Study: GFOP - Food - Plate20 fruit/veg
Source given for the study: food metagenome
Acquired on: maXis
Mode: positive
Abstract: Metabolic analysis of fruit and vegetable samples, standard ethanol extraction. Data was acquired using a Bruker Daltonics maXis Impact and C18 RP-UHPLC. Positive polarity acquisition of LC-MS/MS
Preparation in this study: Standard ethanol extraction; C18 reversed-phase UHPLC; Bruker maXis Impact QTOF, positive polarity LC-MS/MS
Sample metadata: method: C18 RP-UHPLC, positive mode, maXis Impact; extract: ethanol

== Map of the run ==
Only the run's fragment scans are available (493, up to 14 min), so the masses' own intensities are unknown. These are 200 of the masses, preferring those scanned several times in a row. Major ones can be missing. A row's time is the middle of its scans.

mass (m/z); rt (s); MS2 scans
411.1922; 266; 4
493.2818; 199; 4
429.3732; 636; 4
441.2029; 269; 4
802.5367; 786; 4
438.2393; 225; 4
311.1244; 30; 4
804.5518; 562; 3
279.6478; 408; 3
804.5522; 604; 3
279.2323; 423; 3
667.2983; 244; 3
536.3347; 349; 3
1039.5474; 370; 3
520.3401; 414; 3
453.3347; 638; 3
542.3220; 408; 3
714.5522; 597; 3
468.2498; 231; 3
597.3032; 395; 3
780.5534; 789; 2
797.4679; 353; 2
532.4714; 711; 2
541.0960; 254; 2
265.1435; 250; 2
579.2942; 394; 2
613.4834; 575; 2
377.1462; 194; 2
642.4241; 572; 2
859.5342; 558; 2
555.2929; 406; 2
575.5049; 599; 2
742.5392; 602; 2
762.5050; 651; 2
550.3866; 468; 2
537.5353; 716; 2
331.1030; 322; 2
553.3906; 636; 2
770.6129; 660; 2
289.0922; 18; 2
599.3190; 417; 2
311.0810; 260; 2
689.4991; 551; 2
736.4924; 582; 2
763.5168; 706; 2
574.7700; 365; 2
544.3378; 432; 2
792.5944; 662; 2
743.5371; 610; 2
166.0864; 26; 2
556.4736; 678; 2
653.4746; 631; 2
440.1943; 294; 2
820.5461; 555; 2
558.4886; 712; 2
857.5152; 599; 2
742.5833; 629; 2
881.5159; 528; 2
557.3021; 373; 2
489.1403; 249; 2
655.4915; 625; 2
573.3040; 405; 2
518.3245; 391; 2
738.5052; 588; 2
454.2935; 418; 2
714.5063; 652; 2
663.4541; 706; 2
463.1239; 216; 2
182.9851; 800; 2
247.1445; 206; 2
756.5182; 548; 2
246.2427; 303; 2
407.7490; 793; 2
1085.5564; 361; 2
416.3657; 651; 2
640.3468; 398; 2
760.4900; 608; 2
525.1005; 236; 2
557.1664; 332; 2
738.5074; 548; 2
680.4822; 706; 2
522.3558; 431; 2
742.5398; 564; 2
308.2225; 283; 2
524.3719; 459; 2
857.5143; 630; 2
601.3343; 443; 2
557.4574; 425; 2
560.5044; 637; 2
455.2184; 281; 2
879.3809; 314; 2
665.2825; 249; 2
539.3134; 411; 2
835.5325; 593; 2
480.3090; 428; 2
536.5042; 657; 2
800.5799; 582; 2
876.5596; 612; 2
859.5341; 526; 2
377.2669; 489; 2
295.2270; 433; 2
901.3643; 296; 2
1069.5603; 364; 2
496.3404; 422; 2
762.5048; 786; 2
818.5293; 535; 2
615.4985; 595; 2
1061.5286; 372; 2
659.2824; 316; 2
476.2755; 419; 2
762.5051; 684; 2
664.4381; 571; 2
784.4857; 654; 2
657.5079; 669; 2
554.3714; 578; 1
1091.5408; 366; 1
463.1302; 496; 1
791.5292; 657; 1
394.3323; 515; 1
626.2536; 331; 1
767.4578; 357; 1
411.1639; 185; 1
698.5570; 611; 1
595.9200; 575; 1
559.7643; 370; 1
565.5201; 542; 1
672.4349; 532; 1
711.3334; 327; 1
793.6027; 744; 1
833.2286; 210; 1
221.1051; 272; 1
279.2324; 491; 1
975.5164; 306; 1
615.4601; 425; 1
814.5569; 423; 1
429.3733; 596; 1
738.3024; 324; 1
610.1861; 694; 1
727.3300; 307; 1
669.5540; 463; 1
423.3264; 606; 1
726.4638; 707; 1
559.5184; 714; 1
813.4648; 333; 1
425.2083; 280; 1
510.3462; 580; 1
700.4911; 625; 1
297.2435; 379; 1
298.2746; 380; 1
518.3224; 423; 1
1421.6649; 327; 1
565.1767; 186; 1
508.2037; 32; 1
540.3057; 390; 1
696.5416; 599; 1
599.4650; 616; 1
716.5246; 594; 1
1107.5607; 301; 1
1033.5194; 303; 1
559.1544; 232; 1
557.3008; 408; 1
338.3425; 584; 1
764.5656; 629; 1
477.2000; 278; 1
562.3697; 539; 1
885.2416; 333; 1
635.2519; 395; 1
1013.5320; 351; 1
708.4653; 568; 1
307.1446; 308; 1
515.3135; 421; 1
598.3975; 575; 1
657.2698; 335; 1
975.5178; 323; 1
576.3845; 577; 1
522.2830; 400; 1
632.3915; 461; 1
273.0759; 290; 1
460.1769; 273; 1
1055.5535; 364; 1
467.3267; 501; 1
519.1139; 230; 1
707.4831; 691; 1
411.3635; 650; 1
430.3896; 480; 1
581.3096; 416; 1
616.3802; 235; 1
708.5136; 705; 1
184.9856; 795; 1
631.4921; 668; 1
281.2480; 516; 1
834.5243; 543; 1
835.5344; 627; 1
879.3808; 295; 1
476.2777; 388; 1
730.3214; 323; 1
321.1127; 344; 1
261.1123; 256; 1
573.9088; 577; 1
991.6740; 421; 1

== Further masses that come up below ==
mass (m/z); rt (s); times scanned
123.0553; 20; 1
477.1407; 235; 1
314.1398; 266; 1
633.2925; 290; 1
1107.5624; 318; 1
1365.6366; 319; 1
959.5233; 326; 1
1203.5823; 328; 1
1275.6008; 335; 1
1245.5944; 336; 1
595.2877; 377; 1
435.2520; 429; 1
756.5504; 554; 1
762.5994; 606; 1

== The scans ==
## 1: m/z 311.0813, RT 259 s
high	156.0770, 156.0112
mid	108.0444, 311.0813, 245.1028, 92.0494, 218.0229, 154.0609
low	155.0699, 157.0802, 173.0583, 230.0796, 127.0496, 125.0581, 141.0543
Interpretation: Likely Sulfadimethoxine, COc1cc(NS(=O)(=O)c2ccc(N)cc2)nc(OC)n1 (C12H14N4O4S, [M+H]+). Class: Benzene and substituted derivatives.
Possible structures for C12H14N4O4S [M+H]+ (probability):
- Sulfadimethoxine, COc1cc(NS(=O)(=O)c2ccc(N)cc2)nc(OC)n1 (0.79)
- sulphamoprine, COc1cc(OC)nc(NS(=O)(=O)c2ccc(N)cc2)n1 (0.09)
- Sulfadoxine, COc1ncnc(NS(=O)(=O)c2ccc(N)cc2)c1OC (0.05)
- other (0.07)
Peak formulas, by exact mass:
- 311.0813 C12H15N4O4S+ (precursor)
- 245.1028 C12H13N4O2+ (H2O2S lost)
- 218.0229 C6H8N3O4S+ (*S(=O)(=O)Nc1cc(OC)nc(OC)n1)
- 156.0770 C6H10N3O2+ (*Nc1cc(OC)nc(OC)n1)
- 156.0112 C6H6NO2S+ (*S(=O)(=O)c1ccc(N)cc1)
- 155.0699 C8H11O3+
- 154.0609 C6H8N3O2+ (*Nc1cc(OC)nc(OC)n1)
- 108.0444 C6H6NO+
- 92.0494 C6H6N+ (*c1ccc(N)cc1)

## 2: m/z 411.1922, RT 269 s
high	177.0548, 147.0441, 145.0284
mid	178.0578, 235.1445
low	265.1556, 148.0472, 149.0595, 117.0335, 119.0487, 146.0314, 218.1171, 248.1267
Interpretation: Likely COc1cc(C=CC(=O)NCCCCNC(=O)C=Cc2ccc(O)cc2)ccc1O (C23H26N2O5, [M+H]+). Class: Cinnamic acids and derivatives.
Possible structures for C23H26N2O5 [M+H]+ (probability):
- COc1cc(C=CC(=O)NCCCCNC(=O)C=Cc2ccc(O)cc2)ccc1O (0.72)
- Coumaroyl feruloylputrescine, COc1cc(C=CC(=O)N(CCCCN)C(=O)C=Cc2ccc(O)cc2)ccc1O (0.04)
- other (0.24)
Peak formulas, by exact mass:
- 265.1556 C14H21N2O3+
- 235.1445 C13H19N2O2+ (*NCCCCNC(=O)C=Cc1ccc(O)cc1)
- 177.0548 C10H9O3+ feruloyl acylium
- 149.0595 C9H9O2+
- 147.0441 C9H7O2+ coumaroyl acylium
- 145.0284 C9H5O2+
- 119.0487 C8H7O+ (*C=Cc1ccc(O)cc1)
- 117.0335 C8H5O+

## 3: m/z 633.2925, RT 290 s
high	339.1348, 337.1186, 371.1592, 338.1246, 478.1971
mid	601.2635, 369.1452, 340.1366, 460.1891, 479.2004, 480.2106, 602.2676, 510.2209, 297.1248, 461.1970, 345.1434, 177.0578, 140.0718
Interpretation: Tentatively C=CC1=C(C)C(Cc2[nH]c(C3c4[nH]c(CC5NC(=O)C(C)=C5CCO)c(C)c4C(=O)C3C(=O)OC)c(CCC(=O)O)c2C)NC1=O (C34H40N4O8, [M+H]+). Class: Tetrapyrroles and derivatives.
Possible structures for C34H40N4O8 [M+H]+ (probability):
- C=CC1=C(C)C(Cc2[nH]c(C3c4[nH]c(CC5NC(=O)C(C)=C5CCO)c(C)c4C(=O)C3C(=O)OC)c(CCC(=O)O)c2C)NC1=O (0.65)
- other (0.35)
Peak formulas, by exact mass:
- 601.2635 C33H37N4O7+ (CH4O lost)
- 478.1971 C26H28N3O6+
- 461.1970 C28H29O6+
- 460.1891 C31H26NO3+
- 371.1592 C20H23N2O5+
- 369.1452 C20H21N2O5+
- 345.1434 C18H21N2O5+
- 339.1348 C19H19N2O4+
- 337.1186 C19H17N2O4+
- 297.1248 C20H15N3+•

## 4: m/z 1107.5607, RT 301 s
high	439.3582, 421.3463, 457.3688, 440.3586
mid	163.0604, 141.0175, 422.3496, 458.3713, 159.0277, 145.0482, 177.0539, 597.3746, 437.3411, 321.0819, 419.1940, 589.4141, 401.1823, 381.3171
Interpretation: Tentatively Soyasaponin A2, CC1(C)CC2C3=CCC4C5(C)CCC(OC6OC(C(=O)O)C(O)C(O)C6OC6OC(CO)C(O)C(O)C6O)C(C)(CO)C5CCC4(C)C3(C)CCC2(C)C(OC2OCC(O)C(OC3OC(CO)C(O)C(O)C3O)C2O)C1O or a related isomer (C53H86O24, [M+H]+).
Peak formulas, by exact mass:
- 457.3688 C30H49O3+
- 439.3582 C30H47O2+
- 437.3411 C30H45O2+
- 421.3463 C30H45O+
- 401.1823 C19H29O9+
- 321.0819 C12H17O10+
- 177.0539 C10H9O3+
- 163.0604 C6H11O5+
- 141.0175 C6H5O4+

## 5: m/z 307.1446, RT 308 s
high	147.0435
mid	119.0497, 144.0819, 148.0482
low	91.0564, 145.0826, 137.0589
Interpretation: Tentatively O=C(C=Cc1ccc(O)cc1)NCCc1c[nH]c2ccccc12 (C19H18N2O2, [M+H]+). Class: Indoles and derivatives.
Possible structures for C19H18N2O2 [M+H]+ (probability):
- O=C(C=Cc1ccc(O)cc1)NCCc1c[nH]c2ccccc12 (0.57)
- O=C(C=Cc1ccc(O)cc1)NCCc1cc2ccccc2[nH]1 (0.03)
- other (0.40)
Peak formulas, by exact mass:
- 147.0435 C9H7O2+
- 119.0497 C8H7O+

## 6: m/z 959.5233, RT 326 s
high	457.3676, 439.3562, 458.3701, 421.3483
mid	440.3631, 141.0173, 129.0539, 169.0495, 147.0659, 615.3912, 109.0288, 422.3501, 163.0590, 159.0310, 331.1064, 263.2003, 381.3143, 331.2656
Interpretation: Tentatively CC1OC(OC2C(OC3C(OC4CCC5(C)C(CCC6(C)C5CC=C5C7CC(C)(CO)CC(O)C7(C)CCC56C)C4(C)CO)OC(C(=O)O)C(O)C3O)OC(CO)C(O)C2O)C(O)C(O)C1O or a related isomer (C48H78O19, [M+H]+).
Possible structures for C48H78O19 [M+H]+ (probability):
- CC1OC(OC2C(OC3C(OC4CCC5(C)C(CCC6(C)C5CC=C5C7CC(C)(CO)CC(O)C7(C)CCC56C)C4(C)CO)OC(C(=O)O)C(O)C3O)OC(CO)C(O)C2O)C(O)C(O)C1O (0.26)
- soyasaponin A3, CC1OC(OC2C(OC3C(OC4CCC5(C)C(CCC6(C)C5CC=C5C7CC(C)(C)C(O)C(O)C7(C)CCC56C)C4(C)CO)OC(C(=O)O)C(O)C3O)OC(CO)C(O)C2O)C(O)C(O)C1O (0.11)
- CC1OC(OC2C(OC3C(OC4CCC5(C)C(CCC6(C)C5CC=C5C7CC(C)(CO)C(C)C(O)C7(C)CCC56C)C4CO)OC(C(=O)O)C(O)C3O)OC(CO)C(O)C2O)C(O)C(O)C1O (0.05)
- other (0.58)
Peak formulas, by exact mass:
- 615.3912 C36H55O8+
- 457.3676 C30H49O3+
- 440.3631 C30H48O2+•
- 439.3562 C30H47O2+
- 421.3483 C30H45O+
- 381.3143 C27H41O+
- 263.2003 C17H27O2+
- 169.0495 C8H9O4+
- 147.0659 C6H11O4+
- 141.0173 C6H5O4+
- 129.0539 C6H9O3+
- 109.0288 C6H5O2+

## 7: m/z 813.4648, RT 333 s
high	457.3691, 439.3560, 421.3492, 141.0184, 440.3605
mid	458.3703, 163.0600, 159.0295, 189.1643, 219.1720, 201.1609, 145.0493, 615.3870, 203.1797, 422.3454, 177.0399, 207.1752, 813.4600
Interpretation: Tentatively Kudzusaponin SA1, CC1(C)CC2C3=CCC4C5(C)CCC(OC6OC(C(=O)O)C(O)C(O)C6OC6OC(CO)C(O)C(O)C6O)C(C)(CO)C5CCC4(C)C3(C)CCC2(C)C(O)C1O or a related isomer (C42H68O15, [M+H]+).
Possible structures for C42H68O15 [M+H]+ (probability):
- Kudzusaponin SA1, CC1(C)CC2C3=CCC4C5(C)CCC(OC6OC(C(=O)O)C(O)C(O)C6OC6OC(CO)C(O)C(O)C6O)C(C)(CO)C5CCC4(C)C3(C)CCC2(C)C(O)C1O (0.35)
- CC1(CO)CCC2(CO)C(O)CC3(C)C(=CCC4C5(C)CCC(OC6OC(C(=O)O)C(O)C(OC7OC(CO)C(O)C(O)C7O)C6O)C(C)(C)C5CCC43C)C2C1 (0.04)
- CC1(CO)CC(O)C2(C)CCC3(C)C(=CCC4C5(C)CCC(OC6OC(C(=O)O)C(O)C(O)C6OC6OC(CO)C(O)C(O)C6O)C(C)(CO)C5CCC43C)C2C1 (0.04)
- other (0.57)
Peak formulas, by exact mass:
- 813.4600 C42H69O15+ (precursor)
- 615.3870 C36H55O8+
- 457.3691 C30H49O3+
- 439.3560 C30H47O2+
- 207.1752 C14H23O+
- 203.1797 C15H23+
- 189.1643 C14H21+
- 177.0399 C6H9O6+
- 163.0600 C6H11O5+
- 159.0295 C6H7O5+
- 145.0493 C6H9O4+
- 141.0184 C6H5O4+

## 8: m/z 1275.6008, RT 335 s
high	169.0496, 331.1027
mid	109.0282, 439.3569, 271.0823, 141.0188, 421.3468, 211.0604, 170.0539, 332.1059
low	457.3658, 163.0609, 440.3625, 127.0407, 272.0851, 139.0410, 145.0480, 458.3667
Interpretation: [M+H]+ of C61H94O28; probably Soyasaponin Af, CC(=O)OCC1OC(OC2C(O)COC(OC3C(O)C(C)(C)CC4C5=CCC6C7(C)CCC(OC8OC(C(=O)O)C(O)C(O)C8OC8OC(CO)C(O)C(O)C8O)C(C)(CO)C7CCC6(C)C5(C)CCC43C)C2O)C(OC(C)=O)C(OC(C)=O)C1OC(C)=O or a near isomer. Class: Organooxygen compounds.
Peak formulas, by exact mass:
- 457.3658 C30H49O3+
- 439.3569 C30H47O2+
- 421.3468 C30H45O+
- 331.1027 C14H19O9+
- 271.0823 C12H15O7+
- 211.0604 C10H11O5+
- 169.0496 C8H9O4+
- 163.0609 C6H11O5+
- 141.0188 C6H5O4+
- 109.0282 C6H5O2+

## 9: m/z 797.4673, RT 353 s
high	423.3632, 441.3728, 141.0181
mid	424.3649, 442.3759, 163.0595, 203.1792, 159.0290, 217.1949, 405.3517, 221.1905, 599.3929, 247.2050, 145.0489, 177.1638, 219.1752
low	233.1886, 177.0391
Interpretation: Tentatively Soyasaponin III, CC1(C)CC(O)C2(C)CCC3(C)C(=CCC4C5(C)CCC(OC6OC(C(=O)O)C(O)C(O)C6OC6OC(CO)C(O)C(O)C6O)C(C)(CO)C5CCC43C)C2C1 or a related isomer (C42H68O14, [M+H]+). Class: Prenol lipids.
Peak formulas, by exact mass:
- 599.3929 C36H55O7+
- 441.3728 C30H49O2+
- 423.3632 C30H47O+
- 405.3517 C30H45+
- 247.2050 C17H27O+
- 221.1905 C15H25O+
- 219.1752 C15H23O+
- 217.1949 C16H25+
- 203.1792 C15H23+
- 177.1638 C13H21+
- 177.0391 C6H9O6+
- 163.0595 C6H11O5+
- 159.0290 C6H7O5+
- 145.0489 C6H9O4+
- 141.0181 C6H5O4+

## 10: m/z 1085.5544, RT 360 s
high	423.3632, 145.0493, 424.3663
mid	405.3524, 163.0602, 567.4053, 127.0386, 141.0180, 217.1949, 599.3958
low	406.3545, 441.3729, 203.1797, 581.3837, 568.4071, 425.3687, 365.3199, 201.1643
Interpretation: [M+H]+ of C54H84O22; probably CC1=C(O)C(=O)CC(OC2CC(C)(C)CC3C4=CCC5C6(C)CCC(OC7OC(C(=O)O)C(O)C(O)C7OC7OC(CO)C(O)C(O)C7OC7OC(CO)C(O)C(O)C7O)C(C)(CO)C6CCC5(C)C4(C)CCC23C)O1 or a near isomer. Class: Prenol lipids.
Peak formulas, by exact mass:
- 599.3958 C36H55O7+
- 441.3729 C30H49O2+
- 423.3632 C30H47O+
- 405.3524 C30H45+
- 365.3199 C27H41+
- 217.1949 C16H25+
- 203.1797 C15H23+
- 201.1643 C15H21+
- 163.0602 C6H11O5+
- 145.0493 C6H9O4+
- 141.0180 C6H5O4+
- 127.0386 C6H7O3+

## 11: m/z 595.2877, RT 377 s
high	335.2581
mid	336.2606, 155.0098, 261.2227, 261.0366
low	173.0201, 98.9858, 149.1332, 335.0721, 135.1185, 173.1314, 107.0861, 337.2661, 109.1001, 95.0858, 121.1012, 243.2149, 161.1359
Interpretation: Likely the lipid LPI 18:3 (C27H47O12P, [M+H]+).
Peak formulas, by exact mass:
- 335.2581 C21H35O3+
- 335.0721 C9H20O11P+
- 261.0366 C6H14O9P+
- 173.0201 C3H10O6P+
- 155.0098 C3H8O5P+
- 149.1332 C11H17+

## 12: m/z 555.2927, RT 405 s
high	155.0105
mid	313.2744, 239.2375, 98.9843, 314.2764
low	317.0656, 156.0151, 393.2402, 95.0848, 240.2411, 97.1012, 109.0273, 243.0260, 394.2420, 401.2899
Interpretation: Likely the lipid LPI 16:0 (C25H49O12P, [M+H-H2O]+).
Peak formulas, by exact mass:
- 313.2744 C19H37O3+
- 239.2375 C16H31O+
- 155.0105 C3H8O5P+
- 98.9843 H4O4P+

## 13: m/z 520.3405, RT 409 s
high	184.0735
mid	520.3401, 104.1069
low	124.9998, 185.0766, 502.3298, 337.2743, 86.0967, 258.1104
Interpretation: Lipid: LPC 18:2 (C26H50NO7P, [M+H]+).
Peak formulas, by exact mass:
- 520.3401 C26H51NO7P+ (precursor)
- 502.3298 C26H49NO6P+ (H2O lost)
- 184.0735 C5H15NO4P+
- 124.9998 C2H6O4P+
- 104.1069 C5H14NO+

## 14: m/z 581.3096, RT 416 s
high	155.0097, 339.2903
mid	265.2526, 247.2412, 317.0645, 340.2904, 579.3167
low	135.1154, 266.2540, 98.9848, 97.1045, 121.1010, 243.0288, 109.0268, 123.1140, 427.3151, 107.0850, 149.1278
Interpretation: Tentatively the lipid LPI 18:1 (C27H51O12P, [M+H-H2O]+).
Peak formulas, by exact mass:
- 339.2903 C21H39O3+
- 265.2526 C18H33O+
- 247.2412 C18H31+
- 243.0288 C13H7O5+
- 155.0097 C3H8O5P+
- 121.1010 C9H13+
- 98.9848 H4O4P+

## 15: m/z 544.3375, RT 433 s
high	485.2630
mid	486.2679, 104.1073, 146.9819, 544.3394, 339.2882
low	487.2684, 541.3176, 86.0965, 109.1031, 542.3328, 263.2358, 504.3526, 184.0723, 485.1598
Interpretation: Level 3: C26H52NO7P | [M+Na]+ | LPC 18:1 or isomer. Belongs to lysophosphatidylcholine.
Peak formulas, by exact mass:
- 485.2630 C23H43NaO7P+ (C3H9N lost)
- 146.9819 C2H5NaO4P+
- 104.1073 C5H14NO+
- 86.0965 C5H12N+

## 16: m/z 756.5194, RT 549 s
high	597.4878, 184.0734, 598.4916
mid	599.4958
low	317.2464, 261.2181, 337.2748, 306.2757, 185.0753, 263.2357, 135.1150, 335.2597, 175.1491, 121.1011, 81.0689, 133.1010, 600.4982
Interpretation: Tentatively the lipid PE 36:4;O (C41H74NO9P, [M+H]+).
Peak formulas, by exact mass:
- 337.2748 C21H37O3+
- 317.2464 C21H33O2+
- 184.0734 C5H15NO4P+

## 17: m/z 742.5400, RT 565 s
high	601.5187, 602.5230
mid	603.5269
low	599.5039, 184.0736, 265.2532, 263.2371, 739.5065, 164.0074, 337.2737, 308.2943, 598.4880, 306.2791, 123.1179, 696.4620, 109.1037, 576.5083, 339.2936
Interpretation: phosphatidylethanolamine; PE 36:3; C41H76NO8P; [M+H]+.
Peak formulas, by exact mass:
- 601.5187 C39H69O4+
- 599.5039 C39H67O4+
- 265.2532 C18H33O+
- 263.2371 C18H31O+

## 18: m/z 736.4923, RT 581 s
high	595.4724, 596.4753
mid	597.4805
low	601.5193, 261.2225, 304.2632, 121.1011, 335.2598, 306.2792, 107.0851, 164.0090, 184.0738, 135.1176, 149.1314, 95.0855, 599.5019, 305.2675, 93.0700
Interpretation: PE 36:6, C41H70NO8P, [M+H]+; phosphatidylethanolamine by its class-specific fragments.
Peak formulas, by exact mass:
- 601.5193 C39H69O4+
- 595.4724 C39H63O4+
- 306.2792 C20H36NO+
- 304.2632 C20H34NO+
- 121.1011 C9H13+

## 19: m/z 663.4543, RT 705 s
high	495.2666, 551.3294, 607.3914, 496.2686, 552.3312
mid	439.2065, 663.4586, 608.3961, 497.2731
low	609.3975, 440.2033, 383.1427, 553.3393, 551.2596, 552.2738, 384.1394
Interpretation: Neutral formula C42H63O4P ([M+H]+); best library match Tris(2,4-di-tert-butylphenyl)phosphate, SMILES CC(C)(C)c1ccc(OP(=O)(Oc2ccc(C(C)(C)C)cc2C(C)(C)C)Oc2ccc(C(C)(C)C)cc2C(C)(C)C)c(C(C)(C)C)c1. Class: Organic acids and derivatives > Organic phosphoric acids and derivatives.
Peak formulas, by exact mass:
- 663.4586 C42H64O4P+ (precursor)
- 607.3914 C38H56O4P+ (C4H8 lost)
- 551.3294 C34H48O4P+
- 495.2666 C30H40O4P+

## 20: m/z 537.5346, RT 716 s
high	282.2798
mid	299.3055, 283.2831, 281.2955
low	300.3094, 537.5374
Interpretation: Tentatively N-[2-(hexadecanoylamino)ethyl]hexadecanamide, CCCCCCCCCCCCCCCC(=O)NCCNC(=O)CCCCCCCCCCCCCCC or a related isomer (C34H68N2O2, [M+H]+). Class: Fatty Acyls.
Peak formulas, by exact mass:
- 537.5374 C34H69N2O2+ (precursor)
- 299.3055 C18H39N2O+
- 282.2798 C18H36NO+
- 281.2955 C18H37N2+

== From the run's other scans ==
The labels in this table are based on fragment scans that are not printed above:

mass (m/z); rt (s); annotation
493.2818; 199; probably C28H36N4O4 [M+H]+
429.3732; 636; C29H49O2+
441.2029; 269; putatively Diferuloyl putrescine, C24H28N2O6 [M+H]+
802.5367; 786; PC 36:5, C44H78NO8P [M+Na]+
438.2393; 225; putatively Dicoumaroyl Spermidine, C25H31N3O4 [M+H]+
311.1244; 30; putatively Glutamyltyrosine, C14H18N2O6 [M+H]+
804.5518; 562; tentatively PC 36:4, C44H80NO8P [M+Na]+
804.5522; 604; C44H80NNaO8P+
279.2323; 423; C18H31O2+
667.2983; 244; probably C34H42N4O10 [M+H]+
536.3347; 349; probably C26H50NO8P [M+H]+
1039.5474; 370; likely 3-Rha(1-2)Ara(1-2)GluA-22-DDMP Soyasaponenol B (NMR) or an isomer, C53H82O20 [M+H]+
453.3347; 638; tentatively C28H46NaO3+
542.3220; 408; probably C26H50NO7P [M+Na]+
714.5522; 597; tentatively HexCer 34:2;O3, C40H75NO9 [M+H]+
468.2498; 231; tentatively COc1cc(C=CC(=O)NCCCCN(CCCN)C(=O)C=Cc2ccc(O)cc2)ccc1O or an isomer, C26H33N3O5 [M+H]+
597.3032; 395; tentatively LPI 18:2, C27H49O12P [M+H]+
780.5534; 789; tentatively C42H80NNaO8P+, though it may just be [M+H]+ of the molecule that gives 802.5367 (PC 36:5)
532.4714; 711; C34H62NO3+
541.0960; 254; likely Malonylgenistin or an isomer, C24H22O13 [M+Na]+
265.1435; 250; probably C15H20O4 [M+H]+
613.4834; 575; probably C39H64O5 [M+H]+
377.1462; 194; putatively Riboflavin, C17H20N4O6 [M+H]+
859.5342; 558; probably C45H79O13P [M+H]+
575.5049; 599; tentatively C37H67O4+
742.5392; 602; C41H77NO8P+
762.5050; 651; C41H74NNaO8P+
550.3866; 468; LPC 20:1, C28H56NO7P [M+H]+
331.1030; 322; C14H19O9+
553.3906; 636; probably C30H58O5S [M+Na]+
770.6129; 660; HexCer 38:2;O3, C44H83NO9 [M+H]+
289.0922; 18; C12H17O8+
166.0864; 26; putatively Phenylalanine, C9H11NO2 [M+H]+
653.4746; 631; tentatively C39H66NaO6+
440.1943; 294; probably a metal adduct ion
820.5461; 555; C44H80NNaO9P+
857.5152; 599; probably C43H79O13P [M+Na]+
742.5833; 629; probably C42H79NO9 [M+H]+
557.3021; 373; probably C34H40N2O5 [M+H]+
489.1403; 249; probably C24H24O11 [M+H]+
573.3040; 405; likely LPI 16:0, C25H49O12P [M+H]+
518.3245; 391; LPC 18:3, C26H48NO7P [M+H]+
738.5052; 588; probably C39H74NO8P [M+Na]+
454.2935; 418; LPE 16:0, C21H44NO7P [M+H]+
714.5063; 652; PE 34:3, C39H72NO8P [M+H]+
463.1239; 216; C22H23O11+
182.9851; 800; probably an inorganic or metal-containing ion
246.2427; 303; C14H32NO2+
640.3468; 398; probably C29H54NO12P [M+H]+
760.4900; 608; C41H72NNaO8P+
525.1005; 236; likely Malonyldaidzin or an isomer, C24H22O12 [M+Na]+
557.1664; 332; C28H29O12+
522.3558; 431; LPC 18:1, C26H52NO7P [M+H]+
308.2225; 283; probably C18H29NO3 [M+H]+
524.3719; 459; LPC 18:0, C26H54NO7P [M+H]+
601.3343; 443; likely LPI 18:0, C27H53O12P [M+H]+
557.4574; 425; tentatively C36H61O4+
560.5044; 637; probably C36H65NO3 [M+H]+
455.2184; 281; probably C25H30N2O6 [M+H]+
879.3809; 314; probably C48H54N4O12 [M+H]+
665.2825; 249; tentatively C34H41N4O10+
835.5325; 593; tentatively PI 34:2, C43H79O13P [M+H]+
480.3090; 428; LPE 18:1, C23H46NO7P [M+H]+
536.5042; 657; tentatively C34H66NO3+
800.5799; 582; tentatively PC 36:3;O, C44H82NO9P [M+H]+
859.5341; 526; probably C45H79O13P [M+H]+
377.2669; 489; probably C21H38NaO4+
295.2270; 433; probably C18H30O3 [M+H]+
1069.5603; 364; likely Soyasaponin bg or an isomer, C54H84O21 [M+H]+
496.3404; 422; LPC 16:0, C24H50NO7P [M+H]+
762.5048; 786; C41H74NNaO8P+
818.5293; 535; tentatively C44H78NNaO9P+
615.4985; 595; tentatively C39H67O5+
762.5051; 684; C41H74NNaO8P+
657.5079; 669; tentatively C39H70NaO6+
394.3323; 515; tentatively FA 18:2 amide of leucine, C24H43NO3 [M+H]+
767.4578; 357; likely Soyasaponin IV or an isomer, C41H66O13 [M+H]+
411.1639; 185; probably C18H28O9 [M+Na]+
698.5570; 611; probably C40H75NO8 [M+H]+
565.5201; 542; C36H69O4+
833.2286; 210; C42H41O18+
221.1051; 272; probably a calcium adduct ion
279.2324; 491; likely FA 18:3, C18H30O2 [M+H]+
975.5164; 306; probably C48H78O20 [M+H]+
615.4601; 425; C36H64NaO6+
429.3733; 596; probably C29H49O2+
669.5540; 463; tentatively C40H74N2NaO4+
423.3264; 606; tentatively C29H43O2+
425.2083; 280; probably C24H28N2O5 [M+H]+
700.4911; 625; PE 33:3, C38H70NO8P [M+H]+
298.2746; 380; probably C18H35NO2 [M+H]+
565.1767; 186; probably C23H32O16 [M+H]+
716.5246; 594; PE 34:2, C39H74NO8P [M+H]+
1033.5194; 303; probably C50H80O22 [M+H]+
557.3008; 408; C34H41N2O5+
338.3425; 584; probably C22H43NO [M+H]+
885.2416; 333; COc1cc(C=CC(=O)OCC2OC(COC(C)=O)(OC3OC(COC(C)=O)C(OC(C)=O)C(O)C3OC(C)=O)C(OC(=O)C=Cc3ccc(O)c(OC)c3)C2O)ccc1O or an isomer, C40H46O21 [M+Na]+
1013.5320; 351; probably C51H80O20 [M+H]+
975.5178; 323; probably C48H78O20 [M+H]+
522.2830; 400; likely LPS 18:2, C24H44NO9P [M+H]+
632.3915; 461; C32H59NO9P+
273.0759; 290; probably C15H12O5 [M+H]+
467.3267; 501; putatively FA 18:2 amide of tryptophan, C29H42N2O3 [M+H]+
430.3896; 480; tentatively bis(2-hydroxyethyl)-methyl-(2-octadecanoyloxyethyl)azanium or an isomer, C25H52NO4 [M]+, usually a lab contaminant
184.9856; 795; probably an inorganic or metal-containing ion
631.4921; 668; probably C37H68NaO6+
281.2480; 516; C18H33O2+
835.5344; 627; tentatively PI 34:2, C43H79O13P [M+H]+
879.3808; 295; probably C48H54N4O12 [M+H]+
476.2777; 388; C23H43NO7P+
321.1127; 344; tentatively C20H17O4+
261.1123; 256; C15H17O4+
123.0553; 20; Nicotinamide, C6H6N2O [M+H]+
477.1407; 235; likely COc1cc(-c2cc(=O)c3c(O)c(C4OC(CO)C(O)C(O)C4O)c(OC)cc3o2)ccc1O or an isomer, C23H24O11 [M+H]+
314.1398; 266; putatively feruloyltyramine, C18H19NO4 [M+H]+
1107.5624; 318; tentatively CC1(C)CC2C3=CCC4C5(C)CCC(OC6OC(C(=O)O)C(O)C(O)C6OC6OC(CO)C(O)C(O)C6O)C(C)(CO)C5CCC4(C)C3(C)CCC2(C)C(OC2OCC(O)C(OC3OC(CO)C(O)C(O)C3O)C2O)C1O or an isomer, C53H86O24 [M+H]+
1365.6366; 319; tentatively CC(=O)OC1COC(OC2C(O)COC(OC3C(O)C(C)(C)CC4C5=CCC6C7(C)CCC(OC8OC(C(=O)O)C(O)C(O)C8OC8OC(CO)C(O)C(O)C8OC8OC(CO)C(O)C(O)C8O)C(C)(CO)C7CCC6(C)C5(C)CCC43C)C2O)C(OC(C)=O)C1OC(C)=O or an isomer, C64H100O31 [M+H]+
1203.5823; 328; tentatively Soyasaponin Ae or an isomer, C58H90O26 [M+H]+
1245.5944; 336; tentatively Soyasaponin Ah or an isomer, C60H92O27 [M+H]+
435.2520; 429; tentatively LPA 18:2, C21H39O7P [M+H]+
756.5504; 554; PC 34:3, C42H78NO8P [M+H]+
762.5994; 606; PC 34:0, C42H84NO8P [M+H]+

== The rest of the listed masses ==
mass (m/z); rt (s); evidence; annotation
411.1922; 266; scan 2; likely COc1cc(C=CC(=O)NCCCCNC(=O)C=Cc2ccc(O)cc2)ccc1O, C23H26N2O5 [M+H]+
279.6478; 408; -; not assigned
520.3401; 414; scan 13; LPC 18:2, C26H50NO7P [M+H]+
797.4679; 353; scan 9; tentatively Soyasaponin III or an isomer, C42H68O14 [M+H]+
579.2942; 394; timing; probably [M+H-H2O]+ of the molecule that gives 597.3032 (tentatively LPI 18:2)
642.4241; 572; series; probably a PEG-type polymer or detergent, one of a series 44.026 Da apart in neutral mass
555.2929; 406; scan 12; likely LPI 16:0, C25H49O12P [M+H-H2O]+
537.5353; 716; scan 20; tentatively N-[2-(hexadecanoylamino)ethyl]hexadecanamide or an isomer, C34H68N2O2 [M+H]+, usually a lab contaminant
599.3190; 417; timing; probably [M+H]+ of the molecule that gives 581.3096 (tentatively LPI 18:1)
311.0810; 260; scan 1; likely Sulfadimethoxine, C12H14N4O4S [M+H]+, often an added standard
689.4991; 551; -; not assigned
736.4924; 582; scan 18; PE 36:6, C41H70NO8P [M+H]+
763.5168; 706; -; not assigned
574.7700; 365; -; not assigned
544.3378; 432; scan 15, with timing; probably [M+Na]+ of the molecule that gives 522.3558 (LPC 18:1)
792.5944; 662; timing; probably [M+Na]+ of the molecule that gives 770.6129 (HexCer 38:2;O3)
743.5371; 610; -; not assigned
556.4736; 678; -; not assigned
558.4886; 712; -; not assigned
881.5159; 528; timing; probably [M+Na]+ of the molecule that gives 859.5341 (C45H79O13P)
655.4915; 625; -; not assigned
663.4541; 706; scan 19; putatively Tris(2,4-di-tert-butylphenyl)phosphate, C42H63O4P [M+H]+, usually a lab contaminant
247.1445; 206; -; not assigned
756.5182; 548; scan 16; tentatively PE 36:4;O, C41H74NO9P [M+H]+
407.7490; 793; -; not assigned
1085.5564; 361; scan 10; likely CC1=C(O)C(=O)CC(OC2CC(C)(C)CC3C4=CCC5C6(C)CCC(OC7OC(C(=O)O)C(O)C(O)C7OC7OC(CO)C(O)C(O)C7OC7OC(CO)C(O)C(O)C7O)C(C)(CO)C6CCC5(C)C4(C)CCC23C)O1 or an isomer, C54H84O22 [M+H]+
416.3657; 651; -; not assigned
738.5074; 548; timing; probably [M+H-H2O]+ of the molecule that gives 756.5182 (tentatively PE 36:4;O)
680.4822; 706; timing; probably [M+NH4]+ of the molecule that gives 663.4541 (putatively Tris(2,4-di-tert-butylphenyl)phosphate), usually a lab contaminant
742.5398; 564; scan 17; PE 36:3, C41H76NO8P [M+H]+
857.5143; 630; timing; probably [M+Na]+ of the molecule that gives 835.5344 (tentatively PI 34:2)
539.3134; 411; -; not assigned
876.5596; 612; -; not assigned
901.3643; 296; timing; probably [M+Na]+ of the molecule that gives 879.3808 (C48H54N4O12)
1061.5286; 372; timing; probably [M+Na]+ of the molecule that gives 1039.5474 (C53H82O20)
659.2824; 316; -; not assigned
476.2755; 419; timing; probably [M+Na]+ of the molecule that gives 454.2935 (LPE 16:0)
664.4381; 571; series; probably a PEG-type polymer or detergent, one of a series 44.026 Da apart in neutral mass
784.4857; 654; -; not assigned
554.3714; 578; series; probably a PEG-type polymer or detergent, one of a series 44.026 Da apart in neutral mass
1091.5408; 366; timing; probably [M+Na]+ of the molecule that gives 1069.5603 (likely Soyasaponin bg or an isomer)
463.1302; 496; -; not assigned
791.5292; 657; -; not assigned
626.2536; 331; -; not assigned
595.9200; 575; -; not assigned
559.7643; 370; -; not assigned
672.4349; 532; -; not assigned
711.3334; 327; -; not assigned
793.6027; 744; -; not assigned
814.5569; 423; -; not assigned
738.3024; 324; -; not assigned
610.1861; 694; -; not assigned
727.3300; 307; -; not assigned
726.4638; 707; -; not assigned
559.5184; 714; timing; probably [M+Na]+ of the molecule that gives 537.5353 (tentatively N-[2-(hexadecanoylamino)ethyl]hexadecanamide or an isomer), usually a lab contaminant
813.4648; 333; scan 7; tentatively Kudzusaponin SA1 or an isomer, C42H68O15 [M+H]+
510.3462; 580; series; probably a PEG-type polymer or detergent, one of a series 44.026 Da apart in neutral mass
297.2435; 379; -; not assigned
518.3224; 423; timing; probably [M+Na]+ of the molecule that gives 496.3404 (LPC 16:0)
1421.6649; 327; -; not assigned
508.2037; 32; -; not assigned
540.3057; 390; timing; probably [M+Na]+ of the molecule that gives 518.3245 (LPC 18:3)
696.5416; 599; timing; probably [M+H-H2O]+ of the molecule that gives 714.5522 (tentatively HexCer 34:2;O3)
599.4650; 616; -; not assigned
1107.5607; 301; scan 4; tentatively Soyasaponin A2 or an isomer, C53H86O24 [M+H]+
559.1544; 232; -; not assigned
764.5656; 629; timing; probably [M+Na]+ of the molecule that gives 742.5833 (C42H79NO9)
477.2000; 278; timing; probably [M+Na]+ of the molecule that gives 455.2184 (C25H30N2O6)
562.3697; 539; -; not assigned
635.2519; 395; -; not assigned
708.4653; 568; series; probably a PEG-type polymer or detergent, one of a series 44.026 Da apart in neutral mass
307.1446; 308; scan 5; tentatively O=C(C=Cc1ccc(O)cc1)NCCc1c[nH]c2ccccc12, C19H18N2O2 [M+H]+
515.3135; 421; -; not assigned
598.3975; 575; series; probably a PEG-type polymer or detergent, one of a series 44.026 Da apart in neutral mass
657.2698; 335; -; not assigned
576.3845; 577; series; probably a PEG-type polymer or detergent, one of a series 44.026 Da apart in neutral mass
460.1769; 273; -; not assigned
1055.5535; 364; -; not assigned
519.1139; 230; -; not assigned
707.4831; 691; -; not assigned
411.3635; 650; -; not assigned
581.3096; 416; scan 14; tentatively LPI 18:1, C27H51O12P [M+H-H2O]+
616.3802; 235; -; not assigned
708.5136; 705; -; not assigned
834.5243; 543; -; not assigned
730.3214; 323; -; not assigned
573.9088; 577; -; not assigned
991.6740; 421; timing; probably [2M+H]+ of the molecule that gives 496.3404 (LPC 16:0)
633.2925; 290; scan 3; tentatively C=CC1=C(C)C(Cc2[nH]c(C3c4[nH]c(CC5NC(=O)C(C)=C5CCO)c(C)c4C(=O)C3C(=O)OC)c(CCC(=O)O)c2C)NC1=O, C34H40N4O8 [M+H]+
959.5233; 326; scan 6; tentatively CC1OC(OC2C(OC3C(OC4CCC5(C)C(CCC6(C)C5CC=C5C7CC(C)(CO)CC(O)C7(C)CCC56C)C4(C)CO)OC(C(=O)O)C(O)C3O)OC(CO)C(O)C2O)C(O)C(O)C1O or an isomer, C48H78O19 [M+H]+
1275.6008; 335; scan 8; likely Soyasaponin Af or an isomer, C61H94O28 [M+H]+
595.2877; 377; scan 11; likely LPI 18:3, C27H47O12P [M+H]+

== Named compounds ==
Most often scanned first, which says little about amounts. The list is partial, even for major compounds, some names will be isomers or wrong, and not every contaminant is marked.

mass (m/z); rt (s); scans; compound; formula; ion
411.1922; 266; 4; likely COc1cc(C=CC(=O)NCCCCNC(=O)C=Cc2ccc(O)cc2)ccc1O; C23H26N2O5; [M+H]+
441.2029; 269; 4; putatively Diferuloyl putrescine; C24H28N2O6; [M+H]+
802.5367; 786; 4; PC 36:5; C44H78NO8P; [M+Na]+
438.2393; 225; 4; putatively Dicoumaroyl Spermidine; C25H31N3O4; [M+H]+
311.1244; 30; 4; putatively Glutamyltyrosine; C14H18N2O6; [M+H]+
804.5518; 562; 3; tentatively PC 36:4; C44H80NO8P; [M+Na]+
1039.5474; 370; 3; likely 3-Rha(1-2)Ara(1-2)GluA-22-DDMP Soyasaponenol B (NMR) or an isomer; C53H82O20; [M+H]+
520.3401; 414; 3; LPC 18:2; C26H50NO7P; [M+H]+
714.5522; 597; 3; tentatively HexCer 34:2;O3; C40H75NO9; [M+H]+
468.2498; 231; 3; tentatively COc1cc(C=CC(=O)NCCCCN(CCCN)C(=O)C=Cc2ccc(O)cc2)ccc1O or an isomer; C26H33N3O5; [M+H]+
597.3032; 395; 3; tentatively LPI 18:2; C27H49O12P; [M+H]+
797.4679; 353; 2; tentatively Soyasaponin III or an isomer; C42H68O14; [M+H]+
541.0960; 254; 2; likely Malonylgenistin or an isomer; C24H22O13; [M+Na]+
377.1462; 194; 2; putatively Riboflavin; C17H20N4O6; [M+H]+
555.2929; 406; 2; likely LPI 16:0; C25H49O12P; [M+H-H2O]+
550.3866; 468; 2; LPC 20:1; C28H56NO7P; [M+H]+
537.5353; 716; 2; tentatively N-[2-(hexadecanoylamino)ethyl]hexadecanamide or an isomer, usually a lab contaminant; C34H68N2O2; [M+H]+
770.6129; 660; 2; HexCer 38:2;O3; C44H83NO9; [M+H]+
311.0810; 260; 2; likely Sulfadimethoxine, often an added standard; C12H14N4O4S; [M+H]+
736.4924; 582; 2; PE 36:6; C41H70NO8P; [M+H]+
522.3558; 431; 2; LPC 18:1; C26H52NO7P; [M+H]+
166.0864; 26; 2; putatively Phenylalanine; C9H11NO2; [M+H]+
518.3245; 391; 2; LPC 18:3; C26H48NO7P; [M+H]+
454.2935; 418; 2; LPE 16:0; C21H44NO7P; [M+H]+
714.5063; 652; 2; PE 34:3; C39H72NO8P; [M+H]+
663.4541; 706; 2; putatively Tris(2,4-di-tert-butylphenyl)phosphate, usually a lab contaminant; C42H63O4P; [M+H]+
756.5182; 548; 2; tentatively PE 36:4;O; C41H74NO9P; [M+H]+
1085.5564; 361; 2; likely CC1=C(O)C(=O)CC(OC2CC(C)(C)CC3C4=CCC5C6(C)CCC(OC7OC(C(=O)O)C(O)C(O)C7OC7OC(CO)C(O)C(O)C7OC7OC(CO)C(O)C(O)C7O)C(C)(CO)C6CCC5(C)C4(C)CCC23C)O1 or an isomer; C54H84O22; [M+H]+
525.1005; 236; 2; likely Malonyldaidzin or an isomer; C24H22O12; [M+Na]+
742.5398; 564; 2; PE 36:3; C41H76NO8P; [M+H]+
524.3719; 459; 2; LPC 18:0; C26H54NO7P; [M+H]+
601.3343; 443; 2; likely LPI 18:0; C27H53O12P; [M+H]+
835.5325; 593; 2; tentatively PI 34:2; C43H79O13P; [M+H]+
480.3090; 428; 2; LPE 18:1; C23H46NO7P; [M+H]+
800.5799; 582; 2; tentatively PC 36:3;O; C44H82NO9P; [M+H]+
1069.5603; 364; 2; likely Soyasaponin bg or an isomer; C54H84O21; [M+H]+
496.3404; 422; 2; LPC 16:0; C24H50NO7P; [M+H]+
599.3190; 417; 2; tentatively LPI 18:1; C27H51O12P; probably [M+H]+
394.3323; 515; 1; tentatively FA 18:2 amide of leucine; C24H43NO3; [M+H]+
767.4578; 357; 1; likely Soyasaponin IV or an isomer; C41H66O13; [M+H]+
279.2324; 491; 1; likely FA 18:3; C18H30O2; [M+H]+
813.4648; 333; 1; tentatively Kudzusaponin SA1 or an isomer; C42H68O15; [M+H]+
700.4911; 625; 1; PE 33:3; C38H70NO8P; [M+H]+
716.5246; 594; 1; PE 34:2; C39H74NO8P; [M+H]+
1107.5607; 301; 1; tentatively Soyasaponin A2 or an isomer; C53H86O24; [M+H]+
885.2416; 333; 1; COc1cc(C=CC(=O)OCC2OC(COC(C)=O)(OC3OC(COC(C)=O)C(OC(C)=O)C(O)C3OC(C)=O)C(OC(=O)C=Cc3ccc(O)c(OC)c3)C2O)ccc1O or an isomer; C40H46O21; [M+Na]+
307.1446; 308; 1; tentatively O=C(C=Cc1ccc(O)cc1)NCCc1c[nH]c2ccccc12; C19H18N2O2; [M+H]+
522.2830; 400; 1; likely LPS 18:2; C24H44NO9P; [M+H]+
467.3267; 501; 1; putatively FA 18:2 amide of tryptophan; C29H42N2O3; [M+H]+
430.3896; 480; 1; tentatively bis(2-hydroxyethyl)-methyl-(2-octadecanoyloxyethyl)azanium or an isomer, usually a lab contaminant; C25H52NO4; [M]+
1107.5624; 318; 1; tentatively CC1(C)CC2C3=CCC4C5(C)CCC(OC6OC(C(=O)O)C(O)C(O)C6OC6OC(CO)C(O)C(O)C6O)C(C)(CO)C5CCC4(C)C3(C)CCC2(C)C(OC2OCC(O)C(OC3OC(CO)C(O)C(O)C3O)C2O)C1O or an isomer; C53H86O24; [M+H]+
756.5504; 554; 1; PC 34:3; C42H78NO8P; [M+H]+
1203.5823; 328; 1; tentatively Soyasaponin Ae or an isomer; C58H90O26; [M+H]+
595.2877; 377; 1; likely LPI 18:3; C27H47O12P; [M+H]+
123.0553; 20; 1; Nicotinamide; C6H6N2O; [M+H]+
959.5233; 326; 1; tentatively CC1OC(OC2C(OC3C(OC4CCC5(C)C(CCC6(C)C5CC=C5C7CC(C)(CO)CC(O)C7(C)CCC56C)C4(C)CO)OC(C(=O)O)C(O)C3O)OC(CO)C(O)C2O)C(O)C(O)C1O or an isomer; C48H78O19; [M+H]+
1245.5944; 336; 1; tentatively Soyasaponin Ah or an isomer; C60H92O27; [M+H]+
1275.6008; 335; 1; likely Soyasaponin Af or an isomer; C61H94O28; [M+H]+
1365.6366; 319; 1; tentatively CC(=O)OC1COC(OC2C(O)COC(OC3C(O)C(C)(C)CC4C5=CCC6C7(C)CCC(OC8OC(C(=O)O)C(O)C(O)C8OC8OC(CO)C(O)C(O)C8OC8OC(CO)C(O)C(O)C8O)C(C)(CO)C7CCC6(C)C5(C)CCC43C)C2O)C(OC(C)=O)C1OC(C)=O or an isomer; C64H100O31; [M+H]+
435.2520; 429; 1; tentatively LPA 18:2; C21H39O7P; [M+H]+
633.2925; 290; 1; tentatively C=CC1=C(C)C(Cc2[nH]c(C3c4[nH]c(CC5NC(=O)C(C)=C5CCO)c(C)c4C(=O)C3C(=O)OC)c(CCC(=O)O)c2C)NC1=O; C34H40N4O8; [M+H]+
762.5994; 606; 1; PC 34:0; C42H84NO8P; [M+H]+
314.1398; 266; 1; putatively feruloyltyramine; C18H19NO4; [M+H]+
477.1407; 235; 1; likely COc1cc(-c2cc(=O)c3c(O)c(C4OC(CO)C(O)C(O)C4O)c(OC)cc3o2)ccc1O or an isomer; C23H24O11; [M+H]+